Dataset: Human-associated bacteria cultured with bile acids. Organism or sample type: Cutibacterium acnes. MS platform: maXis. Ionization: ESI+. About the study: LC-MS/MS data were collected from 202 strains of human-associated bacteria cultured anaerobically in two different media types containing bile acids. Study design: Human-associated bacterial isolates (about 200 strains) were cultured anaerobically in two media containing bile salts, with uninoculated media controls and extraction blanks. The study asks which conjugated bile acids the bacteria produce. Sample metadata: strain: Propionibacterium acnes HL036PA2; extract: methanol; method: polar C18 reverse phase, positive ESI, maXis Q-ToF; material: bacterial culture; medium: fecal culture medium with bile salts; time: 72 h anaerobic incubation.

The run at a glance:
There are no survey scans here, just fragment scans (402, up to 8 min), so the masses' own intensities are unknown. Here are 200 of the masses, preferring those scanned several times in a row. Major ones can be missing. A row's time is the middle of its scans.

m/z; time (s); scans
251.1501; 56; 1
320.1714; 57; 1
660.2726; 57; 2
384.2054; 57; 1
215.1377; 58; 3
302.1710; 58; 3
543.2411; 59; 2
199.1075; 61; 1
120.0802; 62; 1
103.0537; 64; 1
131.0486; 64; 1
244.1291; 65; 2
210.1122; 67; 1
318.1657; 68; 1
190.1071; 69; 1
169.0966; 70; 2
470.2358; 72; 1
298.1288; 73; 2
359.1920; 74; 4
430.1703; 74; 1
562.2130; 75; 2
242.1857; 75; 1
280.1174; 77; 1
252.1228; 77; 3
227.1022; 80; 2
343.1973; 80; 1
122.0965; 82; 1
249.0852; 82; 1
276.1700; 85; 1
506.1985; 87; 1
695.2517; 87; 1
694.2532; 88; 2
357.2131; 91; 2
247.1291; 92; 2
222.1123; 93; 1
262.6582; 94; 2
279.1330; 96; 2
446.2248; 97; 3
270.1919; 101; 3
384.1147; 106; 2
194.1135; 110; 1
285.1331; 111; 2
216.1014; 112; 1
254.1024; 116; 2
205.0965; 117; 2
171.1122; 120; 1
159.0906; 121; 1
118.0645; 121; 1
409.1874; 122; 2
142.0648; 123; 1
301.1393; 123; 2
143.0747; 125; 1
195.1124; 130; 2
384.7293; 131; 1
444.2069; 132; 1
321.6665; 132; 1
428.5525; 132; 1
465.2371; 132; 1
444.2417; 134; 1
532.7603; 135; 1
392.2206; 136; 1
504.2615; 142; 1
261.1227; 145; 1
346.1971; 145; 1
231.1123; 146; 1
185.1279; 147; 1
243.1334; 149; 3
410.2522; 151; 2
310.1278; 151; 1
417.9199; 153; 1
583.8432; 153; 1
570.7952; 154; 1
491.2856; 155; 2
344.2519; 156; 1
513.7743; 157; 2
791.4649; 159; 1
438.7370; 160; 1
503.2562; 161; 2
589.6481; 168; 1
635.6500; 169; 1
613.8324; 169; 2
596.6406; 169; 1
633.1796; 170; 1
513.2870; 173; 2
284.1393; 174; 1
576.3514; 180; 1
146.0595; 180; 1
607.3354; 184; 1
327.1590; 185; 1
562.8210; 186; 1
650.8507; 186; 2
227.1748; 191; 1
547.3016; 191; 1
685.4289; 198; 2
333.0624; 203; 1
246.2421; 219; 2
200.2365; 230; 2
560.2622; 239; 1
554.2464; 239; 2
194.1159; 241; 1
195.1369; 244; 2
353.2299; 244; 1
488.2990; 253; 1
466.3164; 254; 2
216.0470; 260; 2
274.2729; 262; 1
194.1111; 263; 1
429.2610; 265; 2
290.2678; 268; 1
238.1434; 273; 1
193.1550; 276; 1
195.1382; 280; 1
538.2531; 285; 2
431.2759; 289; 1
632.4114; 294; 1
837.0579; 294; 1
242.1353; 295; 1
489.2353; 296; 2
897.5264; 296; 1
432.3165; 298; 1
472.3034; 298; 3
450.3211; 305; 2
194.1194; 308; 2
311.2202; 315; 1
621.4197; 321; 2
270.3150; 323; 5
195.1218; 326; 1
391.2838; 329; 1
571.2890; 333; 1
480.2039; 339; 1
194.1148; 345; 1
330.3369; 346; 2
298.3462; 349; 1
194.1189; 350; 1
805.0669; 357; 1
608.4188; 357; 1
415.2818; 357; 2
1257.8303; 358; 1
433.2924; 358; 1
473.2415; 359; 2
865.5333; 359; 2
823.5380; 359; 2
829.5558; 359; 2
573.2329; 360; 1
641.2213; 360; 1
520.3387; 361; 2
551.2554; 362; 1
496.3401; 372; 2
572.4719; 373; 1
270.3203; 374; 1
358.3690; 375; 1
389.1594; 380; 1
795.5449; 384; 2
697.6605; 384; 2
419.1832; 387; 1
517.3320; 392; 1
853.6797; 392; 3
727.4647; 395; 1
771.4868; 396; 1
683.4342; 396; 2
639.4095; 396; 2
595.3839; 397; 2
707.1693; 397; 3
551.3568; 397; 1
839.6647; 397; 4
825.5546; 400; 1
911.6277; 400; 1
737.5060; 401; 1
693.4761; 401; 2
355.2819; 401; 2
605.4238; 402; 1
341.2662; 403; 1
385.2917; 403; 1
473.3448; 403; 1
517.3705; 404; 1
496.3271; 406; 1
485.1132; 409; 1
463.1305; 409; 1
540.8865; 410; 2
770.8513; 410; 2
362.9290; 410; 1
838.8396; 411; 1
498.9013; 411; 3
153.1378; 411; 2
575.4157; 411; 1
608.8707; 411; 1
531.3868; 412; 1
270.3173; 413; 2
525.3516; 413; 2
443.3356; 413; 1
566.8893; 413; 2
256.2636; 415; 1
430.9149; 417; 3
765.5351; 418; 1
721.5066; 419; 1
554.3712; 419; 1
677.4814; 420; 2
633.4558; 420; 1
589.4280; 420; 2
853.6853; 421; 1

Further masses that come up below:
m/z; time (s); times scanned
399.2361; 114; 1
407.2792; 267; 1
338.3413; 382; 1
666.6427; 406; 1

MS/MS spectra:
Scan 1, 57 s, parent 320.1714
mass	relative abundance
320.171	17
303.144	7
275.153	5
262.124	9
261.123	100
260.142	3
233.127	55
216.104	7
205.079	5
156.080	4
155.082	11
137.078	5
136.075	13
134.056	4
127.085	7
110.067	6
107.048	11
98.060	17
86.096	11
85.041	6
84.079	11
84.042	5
Tentatively N=C(N)NCCCC1NC(=O)C(Cc2ccc(O)cc2)NC1=O or a related isomer (C15H21N5O3, [M+H]+). (p = 0.67).
Assigned peaks:
- 320.171: precursor
- 303.144: C15H19N4O3+ (NH3 lost)
- 261.123: C14H17N2O3+ (CH5N3 lost)
- 233.127: C13H17N2O2+ (C2H5N3O lost)
- 156.080: C11H10N+ (C4H12N4O3 lost)
- 155.082: C7H11N2O2+ (C8H11N3O lost)
- 136.075: C8H10NO+ (C7H12N4O2 lost)
- 134.056: C3H8N3O3+ (C12H14N2 lost)
- 127.085: C6H11N2O+ (C9H11N3O2 lost)
- 107.048: C7H7O+
- 98.060: C5H8NO+
- 86.096: C5H12N+

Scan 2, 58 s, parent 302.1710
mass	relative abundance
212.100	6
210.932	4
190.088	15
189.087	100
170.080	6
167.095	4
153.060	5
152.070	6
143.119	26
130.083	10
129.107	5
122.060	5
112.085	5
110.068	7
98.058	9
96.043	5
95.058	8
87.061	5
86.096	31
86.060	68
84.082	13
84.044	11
C13H24N3O5+; most likely C13H23N3O5 as [M+H]+. No structure assigned. (p = 0.82). Likely class: Carboxylic acids and derivatives.
Ranked candidates for C13H23N3O5 [M+H]+:
- CCC(C)C(N)C(=O)N1CC(O)CC1C(=O)NCC(=O)O (in silico): 0.05
- CC(C)CC(N)C(=O)NCC(=O)N1CC(O)CC1C(=O)O (in silico): 0.04
- CC(C)CC(N)C(=O)N1CCC(O)C1C(=O)NCC(=O)O (in silico): 0.03
- not listed: 0.88
Assigned peaks:
- 189.087: C7H13N2O4+ (C6H11NO lost)
- 170.080: C8H12NO3+ (C5H12N2O2 lost)
- 152.070: C8H10NO2+ (C5H14N2O3 lost)
- 122.060: C7H8NO+ (C6H16N2O4 lost)
- 96.043: C5H6NO+
- 86.096: C5H12N+
- 86.060: C4H8NO+
- 84.044: C4H6NO+

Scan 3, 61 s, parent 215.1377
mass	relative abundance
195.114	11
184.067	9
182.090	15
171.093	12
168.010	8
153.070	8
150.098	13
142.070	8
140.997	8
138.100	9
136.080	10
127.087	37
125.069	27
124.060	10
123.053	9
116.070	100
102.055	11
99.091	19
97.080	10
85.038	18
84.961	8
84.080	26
C10H19N2O3+; most likely C10H18N2O3 as [M+H]+. No structure assigned. (p = 0.86). Likely class: Carboxylic acids and derivatives. This scan alone may not settle the call.
Ranked candidates for C10H18N2O3 [M+H]+:
- Valylproline, CC(C)C(N)C(=O)N1CCCC1C(=O)O: 0.20
- not listed: 0.80
Assigned peaks:
- 116.070: C5H10NO2+ (C5H9NO lost)
- 102.055: C4H8NO2+ (C6H11NO lost)
- 99.091: C5H11N2+ (C5H8O3 lost)
- 85.038: C3H5N2O+ (C7H14O2 lost)
- 84.080: C5H10N+ (C5H9NO3 lost)

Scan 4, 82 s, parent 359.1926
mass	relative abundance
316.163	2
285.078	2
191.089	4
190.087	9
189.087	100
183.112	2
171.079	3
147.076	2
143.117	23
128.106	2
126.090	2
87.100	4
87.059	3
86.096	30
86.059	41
C15H27N4O6+; most likely C15H26N4O6 as [M+H]+. No structure assigned. (p = 0.96). Likely class: Carboxylic acids and derivatives.
Ranked candidates for C15H26N4O6 [M+H]+:
- CC(C)CC(NC(=O)CN)C(=O)N1CC(O)CC1C(=O)NCC(=O)O (in silico): 0.10
- CCC(C)C(NC(=O)CN)C(=O)N1CC(O)CC1C(=O)NCC(=O)O (in silico): 0.04
- not listed: 0.86
Assigned peaks:
- 189.087: C7H13N2O4+ (C8H14N2O2 lost)
- 143.117: C7H15N2O+
- 86.096: C5H12N+
- 86.059: C4H8NO+

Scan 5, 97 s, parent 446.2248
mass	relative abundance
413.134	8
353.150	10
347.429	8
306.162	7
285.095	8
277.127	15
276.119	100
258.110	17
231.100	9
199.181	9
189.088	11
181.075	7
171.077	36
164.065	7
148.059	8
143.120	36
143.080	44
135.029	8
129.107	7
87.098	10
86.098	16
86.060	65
C18H32N5O8+; most likely C18H31N5O8 as [M+H]+. No structure assigned. (p = 0.92).
Ranked candidates for C18H31N5O8 [M+H]+:
- CC(C)CC(NC(=O)CN)C(=O)N1CC(O)CC1C(=O)NCC(=O)NC(CO)C(=O)O (in silico): 0.07
- CCC(C)C(NC(=O)CN)C(=O)N1CC(O)CC1C(=O)NCC(=O)NC(CO)C(=O)O (in silico): 0.04
- not listed: 0.89
Assigned peaks:
- 285.095: C13H17O7+ (C5H15N5O lost)
- 277.127: C12H21O7+ (C6H11N5O lost)
- 276.119: C10H18N3O6+ (C8H14N2O2 lost)
- 258.110: C12H18O6+•
- 231.100: C14H15O3+
- 199.181: C11H23N2O+
- 181.075: C12H9N2+
- 171.077: C10H9N3+•
- 164.065: C4H10N3O4+
- 148.059: C5H10NO4+
- 86.060: C4H8NO+

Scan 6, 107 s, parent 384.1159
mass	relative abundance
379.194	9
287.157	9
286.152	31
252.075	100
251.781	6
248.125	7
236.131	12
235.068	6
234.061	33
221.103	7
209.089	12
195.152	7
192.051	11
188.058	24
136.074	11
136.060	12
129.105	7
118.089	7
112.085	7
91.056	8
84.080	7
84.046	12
Likely S-N6-succinyladenosine, O=C(O)CC(Nc1ncnc2c1ncn2C1OC(CO)C(O)C1O)C(=O)O (C14H17N5O8, [M+H]+). (p = 0.81).
Ranked candidates for C14H17N5O8 [M+H]+:
- S-N6-succinyladenosine, O=C(O)CC(Nc1ncnc2c1ncn2C1OC(CO)C(O)C1O)C(=O)O: 0.81
- not listed: 0.19
Assigned peaks:
- 252.075: C11H12N2O5+•
- 221.103: C10H13N4O2+ (C4H5NO6 lost)
- 188.058: C10H8N2O2+•
- 136.074: C6H8N4+•
- 136.060: C4H10NO4+
- 84.080: C5H10N+

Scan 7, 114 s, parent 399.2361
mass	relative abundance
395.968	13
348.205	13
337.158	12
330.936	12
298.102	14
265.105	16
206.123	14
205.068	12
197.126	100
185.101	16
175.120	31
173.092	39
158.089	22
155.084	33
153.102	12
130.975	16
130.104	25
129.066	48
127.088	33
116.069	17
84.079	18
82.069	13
Tentatively Pyroglutamylisoleucylarginine, CCC(C)C(NC(=O)C1CCC(=O)N1)C(=O)NC(CCCN=C(N)N)C(=O)O or a related isomer (C17H30N6O5, [M+H]+). This scan alone may not settle the call. (p = 0.54).
Ranked candidates for C17H30N6O5 [M+H]+:
- Pyroglutamylisoleucylarginine, CCC(C)C(NC(=O)C1CCC(=O)N1)C(=O)NC(CCCN=C(N)N)C(=O)O: 0.12
- CC(C)CC(NC(=O)C1CCC(=O)N1)C(=O)NC(CCCN=C(N)N)C(=O)O: 0.06
- not listed: 0.82
Assigned peaks:
- 197.126: C8H15N5O+•
- 173.092: C7H13N2O3+
- 153.102: C8H13N2O+
- 129.066: C5H9N2O2+

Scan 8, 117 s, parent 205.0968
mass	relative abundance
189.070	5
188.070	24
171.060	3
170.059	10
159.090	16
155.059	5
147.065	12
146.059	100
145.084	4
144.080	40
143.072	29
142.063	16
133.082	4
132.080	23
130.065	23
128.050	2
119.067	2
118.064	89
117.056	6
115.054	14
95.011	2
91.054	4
Tryptophan, C11H12N2O2, [M+H]+, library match (level 2). SMILES NC(Cc1c[nH]c2ccccc12)C(=O)O. Class: Indoles and derivatives.
Assigned peaks:
- 188.070: C11H10NO2+ (NH3 lost)
- 170.059: C11H8NO+ (H2O + NH3 lost)
- 146.059: C9H8NO+ (C2H5NO lost)
- 144.080: C10H10N+ (CH3NO2 lost)
- 143.072: C10H9N+•
- 132.080: C9H10N+ from *Cc1c[nH]c2ccccc12
- 130.065: C9H8N+ indolylmethyl (quinolinium)
- 118.064: C8H8N+ from *c1c[nH]c2ccccc12
- 115.054: C9H7+ (C2H6N2O2 lost)
- 91.054: C7H7+ (C4H6N2O2 lost)

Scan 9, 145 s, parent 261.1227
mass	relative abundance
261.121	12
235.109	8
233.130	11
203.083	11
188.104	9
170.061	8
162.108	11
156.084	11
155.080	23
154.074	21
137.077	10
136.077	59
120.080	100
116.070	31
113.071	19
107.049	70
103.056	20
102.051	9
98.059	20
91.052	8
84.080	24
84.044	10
Likely cyclo(tyrosyl-prolyl), O=C1NC(Cc2ccc(O)cc2)C(=O)N2CCCC12 or a close isomer (C14H16N2O3, [M+H]+). (p = 0.83). Likely class: Carboxylic acids and derivatives.
Assigned peaks:
- 261.121: precursor
- 155.080: C7H11N2O2+ (C7H6O lost)
- 154.074: C7H10N2O2+•
- 120.080: C8H10N+ (C6H7NO3 lost)
- 116.070: C5H10NO2+ (C9H7NO lost)
- 113.071: C5H9N2O+ (C9H8O2 lost)
- 107.049: C7H7O+ (C7H10N2O2 lost)
- 98.059: C5H8NO+ (C9H9NO2 lost)
- 84.080: C5H10N+ (C9H7NO3 lost)
- 84.044: C4H6NO+ (C10H11NO2 lost)

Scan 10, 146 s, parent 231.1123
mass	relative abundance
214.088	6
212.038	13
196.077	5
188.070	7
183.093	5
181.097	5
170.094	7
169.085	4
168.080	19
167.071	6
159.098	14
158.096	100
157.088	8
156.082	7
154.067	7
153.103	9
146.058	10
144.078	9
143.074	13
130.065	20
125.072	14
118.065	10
Likely Tetrahydroharman-3-carboxylic acid, CC1NC(C(=O)O)Cc2c1[nH]c1ccccc21 or a close isomer (C13H14N2O2, [M+H]+). This scan alone may not settle the call. (p = 0.72).
Ranked candidates for C13H14N2O2 [M+H]+:
- Tetrahydroharman-3-carboxylic acid, CC1NC(C(=O)O)Cc2c1[nH]c1ccccc21: 0.48
- CC1c2c([nH]c3ccccc23)CNC1C(=O)O: 0.04
- CC1NCC(C(=O)O)c2c1[nH]c1ccccc21: 0.04
- not listed: 0.44
Assigned peaks:
- 188.070: C11H10NO2+ (C2H5N lost)
- 181.097: C9H13N2O2+ (C4H2 lost)
- 168.080: C12H10N+ (CH5NO2 lost)
- 158.096: C11H12N+ (C2H3NO2 lost)
- 130.065: C9H8N+ (C4H7NO2 lost)
- 118.065: C8H8N+ (C5H7NO2 lost)

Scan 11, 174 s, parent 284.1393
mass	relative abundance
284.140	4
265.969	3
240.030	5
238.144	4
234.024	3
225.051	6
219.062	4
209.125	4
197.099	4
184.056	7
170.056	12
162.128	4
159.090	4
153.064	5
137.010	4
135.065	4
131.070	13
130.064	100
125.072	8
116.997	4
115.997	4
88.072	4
Tentatively cyclo(L-Trp-L-Pro), O=C1NC(Cc2c[nH]c3ccccc23)C(=O)N2CCCC12 or a related isomer (C16H17N3O2, [M+H]+). This scan alone may not settle the call. (p = 0.52).
Ranked candidates for C16H17N3O2 [M+H]+:
- cyclo(L-Trp-L-Pro), O=C1NC(Cc2c[nH]c3ccccc23)C(=O)N2CCCC12: 0.32
- not listed: 0.68
Assigned peaks:
- 284.140: precursor
- 159.090: C10H11N2+ (C6H7NO2 lost)
- 130.064: C9H8N+ (C7H10N2O2 lost)

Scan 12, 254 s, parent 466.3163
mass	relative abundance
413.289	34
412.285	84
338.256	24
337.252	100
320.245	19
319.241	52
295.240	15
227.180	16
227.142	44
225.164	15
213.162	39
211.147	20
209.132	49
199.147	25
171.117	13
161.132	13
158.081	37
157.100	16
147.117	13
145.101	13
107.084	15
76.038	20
glycocholic acid, C26H43NO6, [M+H]+, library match (level 2). SMILES CC(CCC(O)=NCC(=O)O)C1CCC2C3C(O)CC4CC(O)CCC4(C)C3CC(O)C12C. Class: Lipids and lipid-like molecules > Steroids and steroid derivatives.
Assigned peaks:
- 412.285: C26H38NO3+ (3 H2O lost)
- 337.252: C24H33O+
- 319.241: C24H31+
- 227.180: C17H23+
- 227.142: C16H19O+
- 225.164: C17H21+
- 213.162: C16H21+
- 211.147: C16H19+
- 209.132: C16H17+
- 199.147: C15H19+
- 171.117: C13H15+
- 161.132: C12H17+
- 158.081: C7H12NO3+ from *C(C)CCC(O)=NCC(=O)O
- 157.100: C12H13+
- 147.117: C11H15+
- 145.101: C11H13+
- 107.084: C8H11+

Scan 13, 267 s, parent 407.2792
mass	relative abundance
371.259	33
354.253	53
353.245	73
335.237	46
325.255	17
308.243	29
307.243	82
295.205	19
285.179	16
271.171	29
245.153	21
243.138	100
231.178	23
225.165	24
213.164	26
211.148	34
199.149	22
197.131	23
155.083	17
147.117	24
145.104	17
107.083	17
Likely 3-alpha-7-beta-12-keto, CC(CCC(=O)O)C1CCC2C3C(O)CC4CC(O)CCC4(C)C3CC(=O)C12C (C24H38O5, [M+H]+).

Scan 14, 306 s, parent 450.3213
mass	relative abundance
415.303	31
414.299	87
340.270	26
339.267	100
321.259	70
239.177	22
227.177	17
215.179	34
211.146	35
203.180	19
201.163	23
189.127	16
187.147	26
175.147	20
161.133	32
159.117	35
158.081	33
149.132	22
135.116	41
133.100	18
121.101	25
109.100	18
Glycoursodeoxycholic acid, CC(CCC(=O)NCC(=O)O)C1CCC2C3C(O)CC4CC(O)CCC4(C)C3CCC12C or a close isomer (C26H43NO5, [M+H]+). (p = 0.96). Likely class: Steroids and steroid derivatives.
Ranked candidates for C26H43NO5 [M+H]+:
- Glycoursodeoxycholic acid, CC(CCC(=O)NCC(=O)O)C1CCC2C3C(O)CC4CC(O)CCC4(C)C3CCC12C: 0.35
- glycodeoxycholic acid, CC(CCC(=O)NCC(=O)O)C1CCC2C3CCC4CC(O)CCC4(C)C3CC(O)C12C: 0.10
- Glycohyodeoxycholic acid, CC(CCC(=O)NCC(=O)O)C1CCC2C3CC(O)C4CC(O)CCC4(C)C3CCC12C: 0.05
- not listed: 0.50
Assigned peaks:
- 414.299: C26H40NO3+ (2 H2O lost)
- 339.267: C24H35O+
- 239.177: C18H23+
- 215.179: C16H23+
- 211.146: C16H19+
- 203.180: C15H23+
- 201.163: C15H21+
- 189.127: C13H17O+
- 187.147: C14H19+
- 175.147: C13H19+
- 158.081: C7H12NO3+
- 149.132: C11H17+
- 135.116: C10H15+
- 133.100: C10H13+
- 121.101: C9H13+
- 109.100: C8H13+

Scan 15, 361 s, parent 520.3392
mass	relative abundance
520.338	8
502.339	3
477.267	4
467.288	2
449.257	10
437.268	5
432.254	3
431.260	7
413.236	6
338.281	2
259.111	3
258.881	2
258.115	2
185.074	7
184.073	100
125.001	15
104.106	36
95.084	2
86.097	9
Lipid: LPC 18:2 (C26H50NO7P, [M+H]+).
Assigned peaks:
- 520.338: precursor
- 184.073: C5H15NO4P+
- 104.106: C5H14NO+

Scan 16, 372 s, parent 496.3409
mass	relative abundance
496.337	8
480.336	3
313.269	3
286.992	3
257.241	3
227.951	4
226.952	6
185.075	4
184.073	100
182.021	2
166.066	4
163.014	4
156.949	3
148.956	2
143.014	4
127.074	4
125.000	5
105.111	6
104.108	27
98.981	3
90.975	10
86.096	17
Fragments are those of a lysophosphatidylcholine. Mass fits LPC 16:0, C24H50NO7P, as [M+H]+.
Assigned peaks:
- 496.337: precursor
- 184.073: C5H15NO4P+
- 86.096: C5H12N+

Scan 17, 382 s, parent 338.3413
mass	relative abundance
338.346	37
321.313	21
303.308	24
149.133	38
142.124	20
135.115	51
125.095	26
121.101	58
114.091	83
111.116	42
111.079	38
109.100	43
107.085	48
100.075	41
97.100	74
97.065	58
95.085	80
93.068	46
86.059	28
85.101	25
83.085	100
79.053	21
C22H43NO, [M+H]+: FA 22:1 amide or an isomer (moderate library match). Class: fatty acid amide.
Assigned peaks:
- 321.313: C22H41O+ (NH3 lost)
- 135.115: C10H15+
- 125.095: C8H13O+
- 121.101: C9H13+
- 114.091: C6H12NO+
- 111.116: C8H15+
- 111.079: C7H11O+
- 109.100: C8H13+
- 107.085: C8H11+
- 100.075: C5H10NO+
- 97.100: C7H13+
- 97.065: C6H9O+
- 95.085: C7H11+
- 86.059: C4H8NO+
- 85.101: C6H13+
- 83.085: C6H11+

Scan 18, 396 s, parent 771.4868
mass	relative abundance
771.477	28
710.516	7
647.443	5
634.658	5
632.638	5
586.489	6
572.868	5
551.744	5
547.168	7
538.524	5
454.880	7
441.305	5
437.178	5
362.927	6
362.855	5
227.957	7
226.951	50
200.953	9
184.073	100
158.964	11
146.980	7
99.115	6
A weak lead: PS 34:5, C40H68NO10P, [M+NH4]+. This scan alone may not settle the call. (p = 0.68).
Assigned peaks:
- 184.073: C5H15NO4P+

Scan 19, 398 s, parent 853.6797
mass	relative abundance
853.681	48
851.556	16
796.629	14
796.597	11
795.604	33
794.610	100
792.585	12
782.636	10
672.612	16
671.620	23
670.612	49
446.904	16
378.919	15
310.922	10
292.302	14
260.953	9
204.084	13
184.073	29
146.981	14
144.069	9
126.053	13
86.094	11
Probably SM 42:1;O3, C47H95N2O7P, as [M+Na]+. This scan alone may not settle the call. (p = 0.71).
Assigned peaks:
- 853.681: precursor
- 146.981: C2H5NaO4P+
- 126.053: C4H9NNaO2+

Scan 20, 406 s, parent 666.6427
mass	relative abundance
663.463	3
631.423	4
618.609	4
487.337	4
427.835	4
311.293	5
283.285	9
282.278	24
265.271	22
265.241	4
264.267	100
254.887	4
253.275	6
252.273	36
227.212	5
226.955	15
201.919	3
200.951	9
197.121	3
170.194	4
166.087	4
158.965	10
Probably Cer 42:1;O3, C42H83NO4, as [M+H]+. (p = 0.76).
Assigned peaks:
- 311.293: C20H39O2+
- 282.278: C18H36NO+
- 264.267: C18H34N+

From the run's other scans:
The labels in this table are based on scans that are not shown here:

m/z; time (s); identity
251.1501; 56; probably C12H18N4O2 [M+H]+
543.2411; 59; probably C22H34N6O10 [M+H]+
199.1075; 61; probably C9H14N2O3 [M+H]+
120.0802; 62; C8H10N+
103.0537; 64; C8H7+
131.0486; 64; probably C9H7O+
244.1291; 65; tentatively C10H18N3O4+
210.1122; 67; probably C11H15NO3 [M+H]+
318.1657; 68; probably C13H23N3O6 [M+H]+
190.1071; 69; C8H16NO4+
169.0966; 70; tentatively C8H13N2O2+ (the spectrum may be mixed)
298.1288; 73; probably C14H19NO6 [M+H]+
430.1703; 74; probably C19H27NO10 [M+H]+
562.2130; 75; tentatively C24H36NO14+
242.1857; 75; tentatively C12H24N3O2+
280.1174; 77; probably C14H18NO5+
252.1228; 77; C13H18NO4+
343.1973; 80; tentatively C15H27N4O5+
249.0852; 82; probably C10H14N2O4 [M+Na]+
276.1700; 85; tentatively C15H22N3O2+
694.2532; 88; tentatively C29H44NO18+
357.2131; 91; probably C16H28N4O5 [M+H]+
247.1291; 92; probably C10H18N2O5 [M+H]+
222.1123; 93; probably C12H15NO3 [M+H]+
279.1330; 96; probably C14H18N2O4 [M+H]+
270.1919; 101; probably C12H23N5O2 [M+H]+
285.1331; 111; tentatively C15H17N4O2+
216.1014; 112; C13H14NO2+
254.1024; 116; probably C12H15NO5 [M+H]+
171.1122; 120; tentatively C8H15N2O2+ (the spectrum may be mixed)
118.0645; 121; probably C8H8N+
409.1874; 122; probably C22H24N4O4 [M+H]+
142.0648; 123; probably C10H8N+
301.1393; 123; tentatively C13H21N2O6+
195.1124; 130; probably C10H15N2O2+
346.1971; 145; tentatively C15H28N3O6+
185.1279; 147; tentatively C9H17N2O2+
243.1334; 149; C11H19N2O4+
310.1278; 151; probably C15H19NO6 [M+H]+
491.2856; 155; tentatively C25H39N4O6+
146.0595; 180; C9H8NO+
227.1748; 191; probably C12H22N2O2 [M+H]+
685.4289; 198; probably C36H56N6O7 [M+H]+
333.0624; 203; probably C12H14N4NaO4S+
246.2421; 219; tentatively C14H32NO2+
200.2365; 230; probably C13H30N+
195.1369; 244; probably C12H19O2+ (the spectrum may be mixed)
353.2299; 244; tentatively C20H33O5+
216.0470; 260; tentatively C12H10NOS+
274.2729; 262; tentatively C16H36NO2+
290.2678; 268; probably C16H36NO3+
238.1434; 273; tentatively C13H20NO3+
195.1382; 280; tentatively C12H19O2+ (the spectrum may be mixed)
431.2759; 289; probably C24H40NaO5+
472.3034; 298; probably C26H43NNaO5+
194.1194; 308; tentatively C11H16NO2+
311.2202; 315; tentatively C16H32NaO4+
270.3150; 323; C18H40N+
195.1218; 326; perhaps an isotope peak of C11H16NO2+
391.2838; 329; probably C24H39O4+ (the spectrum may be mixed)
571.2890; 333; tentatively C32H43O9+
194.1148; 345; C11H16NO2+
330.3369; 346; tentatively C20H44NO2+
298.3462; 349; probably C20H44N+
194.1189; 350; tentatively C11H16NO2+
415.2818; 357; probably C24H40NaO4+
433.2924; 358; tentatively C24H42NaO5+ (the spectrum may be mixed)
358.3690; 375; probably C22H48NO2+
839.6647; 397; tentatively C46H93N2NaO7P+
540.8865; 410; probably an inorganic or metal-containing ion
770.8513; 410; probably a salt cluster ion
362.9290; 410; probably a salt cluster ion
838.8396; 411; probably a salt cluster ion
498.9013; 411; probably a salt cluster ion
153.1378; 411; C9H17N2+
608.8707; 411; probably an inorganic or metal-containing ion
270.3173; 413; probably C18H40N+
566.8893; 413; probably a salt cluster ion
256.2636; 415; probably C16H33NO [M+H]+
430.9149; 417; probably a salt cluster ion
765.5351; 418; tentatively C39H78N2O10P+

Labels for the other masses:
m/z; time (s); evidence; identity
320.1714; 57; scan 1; tentatively N=C(N)NCCCC1NC(=O)C(Cc2ccc(O)cc2)NC1=O or an isomer, C15H21N5O3 [M+H]+
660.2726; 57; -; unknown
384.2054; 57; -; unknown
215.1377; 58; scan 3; probably C10H18N2O3 [M+H]+
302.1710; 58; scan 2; probably C13H23N3O5 [M+H]+
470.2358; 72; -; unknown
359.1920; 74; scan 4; probably C15H26N4O6 [M+H]+
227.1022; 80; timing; probably [M+H]+ of the molecule that gives 249.0852 (C10H14N2O4)
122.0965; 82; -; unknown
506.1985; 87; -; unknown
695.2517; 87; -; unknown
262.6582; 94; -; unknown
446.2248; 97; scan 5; probably C18H31N5O8 [M+H]+
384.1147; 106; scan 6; likely S-N6-succinyladenosine, C14H17N5O8 [M+H]+
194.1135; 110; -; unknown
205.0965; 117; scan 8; putatively Tryptophan, C11H12N2O2 [M+H]+
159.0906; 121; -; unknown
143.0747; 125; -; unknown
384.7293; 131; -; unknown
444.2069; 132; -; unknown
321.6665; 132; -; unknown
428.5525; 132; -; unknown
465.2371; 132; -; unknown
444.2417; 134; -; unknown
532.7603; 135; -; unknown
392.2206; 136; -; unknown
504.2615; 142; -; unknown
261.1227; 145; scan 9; likely cyclo(tyrosyl-prolyl) or an isomer, C14H16N2O3 [M+H]+
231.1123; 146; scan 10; likely Tetrahydroharman-3-carboxylic acid or an isomer, C13H14N2O2 [M+H]+
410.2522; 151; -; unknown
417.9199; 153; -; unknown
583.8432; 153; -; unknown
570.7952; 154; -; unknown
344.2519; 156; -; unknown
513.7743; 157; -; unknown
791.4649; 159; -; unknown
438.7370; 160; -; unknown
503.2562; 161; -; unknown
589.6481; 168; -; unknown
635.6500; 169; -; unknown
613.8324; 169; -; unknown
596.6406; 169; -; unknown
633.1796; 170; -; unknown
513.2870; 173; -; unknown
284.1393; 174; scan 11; tentatively cyclo(L-Trp-L-Pro) or an isomer, C16H17N3O2 [M+H]+
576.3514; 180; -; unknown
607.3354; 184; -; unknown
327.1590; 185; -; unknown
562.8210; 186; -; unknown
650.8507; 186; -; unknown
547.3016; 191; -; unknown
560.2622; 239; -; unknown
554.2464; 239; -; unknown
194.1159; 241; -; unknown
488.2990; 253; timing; probably [M+Na]+ of the molecule that gives 466.3164 (putatively glycocholic acid)
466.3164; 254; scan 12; putatively glycocholic acid, C26H43NO6 [M+H]+
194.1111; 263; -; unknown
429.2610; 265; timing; probably [M+Na]+ of the molecule that gives 407.2792 (likely 3-alpha-7-beta-12-keto)
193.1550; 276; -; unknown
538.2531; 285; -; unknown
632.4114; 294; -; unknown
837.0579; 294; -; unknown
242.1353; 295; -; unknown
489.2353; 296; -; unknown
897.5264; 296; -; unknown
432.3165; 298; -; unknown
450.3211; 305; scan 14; Glycoursodeoxycholic acid or an isomer, C26H43NO5 [M+H]+
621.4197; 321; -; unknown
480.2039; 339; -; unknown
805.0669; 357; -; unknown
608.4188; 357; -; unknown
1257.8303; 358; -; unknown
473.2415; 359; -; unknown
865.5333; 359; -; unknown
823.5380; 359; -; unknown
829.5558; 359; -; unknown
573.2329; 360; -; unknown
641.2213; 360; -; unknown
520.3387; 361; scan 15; LPC 18:2, C26H50NO7P [M+H]+
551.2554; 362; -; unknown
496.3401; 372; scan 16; LPC 16:0, C24H50NO7P [M+H]+
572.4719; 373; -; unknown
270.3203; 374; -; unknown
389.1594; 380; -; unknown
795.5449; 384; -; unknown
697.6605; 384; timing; probably [2M+Na]+ of the molecule that gives 338.3413 (tentatively FA 22:1 amide or an isomer), usually a lab contaminant
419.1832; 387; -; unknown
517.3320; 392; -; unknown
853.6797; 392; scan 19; likely SM 42:1;O3, C47H95N2O7P [M+Na]+
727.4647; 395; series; probably a PEG-type polymer or detergent, in a series with steps of C2H4O
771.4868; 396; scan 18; tentatively PS 34:5, C40H68NO10P [M+NH4]+
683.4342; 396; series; probably a PEG-type polymer or detergent, in a series with steps of C2H4O
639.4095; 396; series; probably a PEG-type polymer or detergent, in a series with steps of C2H4O
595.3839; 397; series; probably a PEG-type polymer or detergent, in a series with steps of C2H4O
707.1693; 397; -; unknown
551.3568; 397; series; probably a PEG-type polymer or detergent, in a series with steps of C2H4O
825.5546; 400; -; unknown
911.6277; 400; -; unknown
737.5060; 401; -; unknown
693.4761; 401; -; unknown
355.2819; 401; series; probably a PEG-type polymer or detergent, in a series with steps of C2H4O
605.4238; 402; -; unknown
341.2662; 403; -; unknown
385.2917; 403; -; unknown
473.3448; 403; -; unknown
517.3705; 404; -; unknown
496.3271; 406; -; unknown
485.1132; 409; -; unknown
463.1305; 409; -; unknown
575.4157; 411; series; probably a PEG-type polymer or detergent, in a series with steps of C2H4O
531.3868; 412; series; probably a PEG-type polymer or detergent, in a series with steps of C2H4O
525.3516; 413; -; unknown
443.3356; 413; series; probably a PEG-type polymer or detergent, in a series with steps of C2H4O
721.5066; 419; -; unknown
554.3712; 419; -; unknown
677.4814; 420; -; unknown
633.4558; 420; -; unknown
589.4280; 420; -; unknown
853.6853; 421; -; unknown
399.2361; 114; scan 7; tentatively Pyroglutamylisoleucylarginine or an isomer, C17H30N6O5 [M+H]+
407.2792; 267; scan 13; likely 3-alpha-7-beta-12-keto, C24H38O5 [M+H]+
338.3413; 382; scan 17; tentatively FA 22:1 amide or an isomer, C22H43NO [M+H]+, usually a lab contaminant
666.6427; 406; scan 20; likely Cer 42:1;O3, C42H83NO4 [M+H]+

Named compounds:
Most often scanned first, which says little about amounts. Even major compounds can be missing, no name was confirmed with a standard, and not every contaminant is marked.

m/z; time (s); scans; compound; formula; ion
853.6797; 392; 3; likely SM 42:1;O3; C47H95N2O7P; [M+Na]+
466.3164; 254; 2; putatively glycocholic acid; C26H43NO6; [M+H]+
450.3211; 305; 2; Glycoursodeoxycholic acid or an isomer; C26H43NO5; [M+H]+
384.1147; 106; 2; likely S-N6-succinyladenosine; C14H17N5O8; [M+H]+
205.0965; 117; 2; putatively Tryptophan; C11H12N2O2; [M+H]+
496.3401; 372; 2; LPC 16:0; C24H50NO7P; [M+H]+
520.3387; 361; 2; LPC 18:2; C26H50NO7P; [M+H]+
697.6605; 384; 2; tentatively FA 22:1 amide or an isomer, usually a lab contaminant; C22H43NO; probably [2M+Na]+
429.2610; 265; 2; likely 3-alpha-7-beta-12-keto; C24H38O5; probably [M+Na]+
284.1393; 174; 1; tentatively cyclo(L-Trp-L-Pro) or an isomer; C16H17N3O2; [M+H]+
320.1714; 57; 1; tentatively N=C(N)NCCCC1NC(=O)C(Cc2ccc(O)cc2)NC1=O or an isomer; C15H21N5O3; [M+H]+
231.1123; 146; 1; likely Tetrahydroharman-3-carboxylic acid or an isomer; C13H14N2O2; [M+H]+
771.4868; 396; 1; tentatively PS 34:5; C40H68NO10P; [M+NH4]+
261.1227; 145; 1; likely cyclo(tyrosyl-prolyl) or an isomer; C14H16N2O3; [M+H]+
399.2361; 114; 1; tentatively Pyroglutamylisoleucylarginine or an isomer; C17H30N6O5; [M+H]+
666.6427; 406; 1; likely Cer 42:1;O3; C42H83NO4; [M+H]+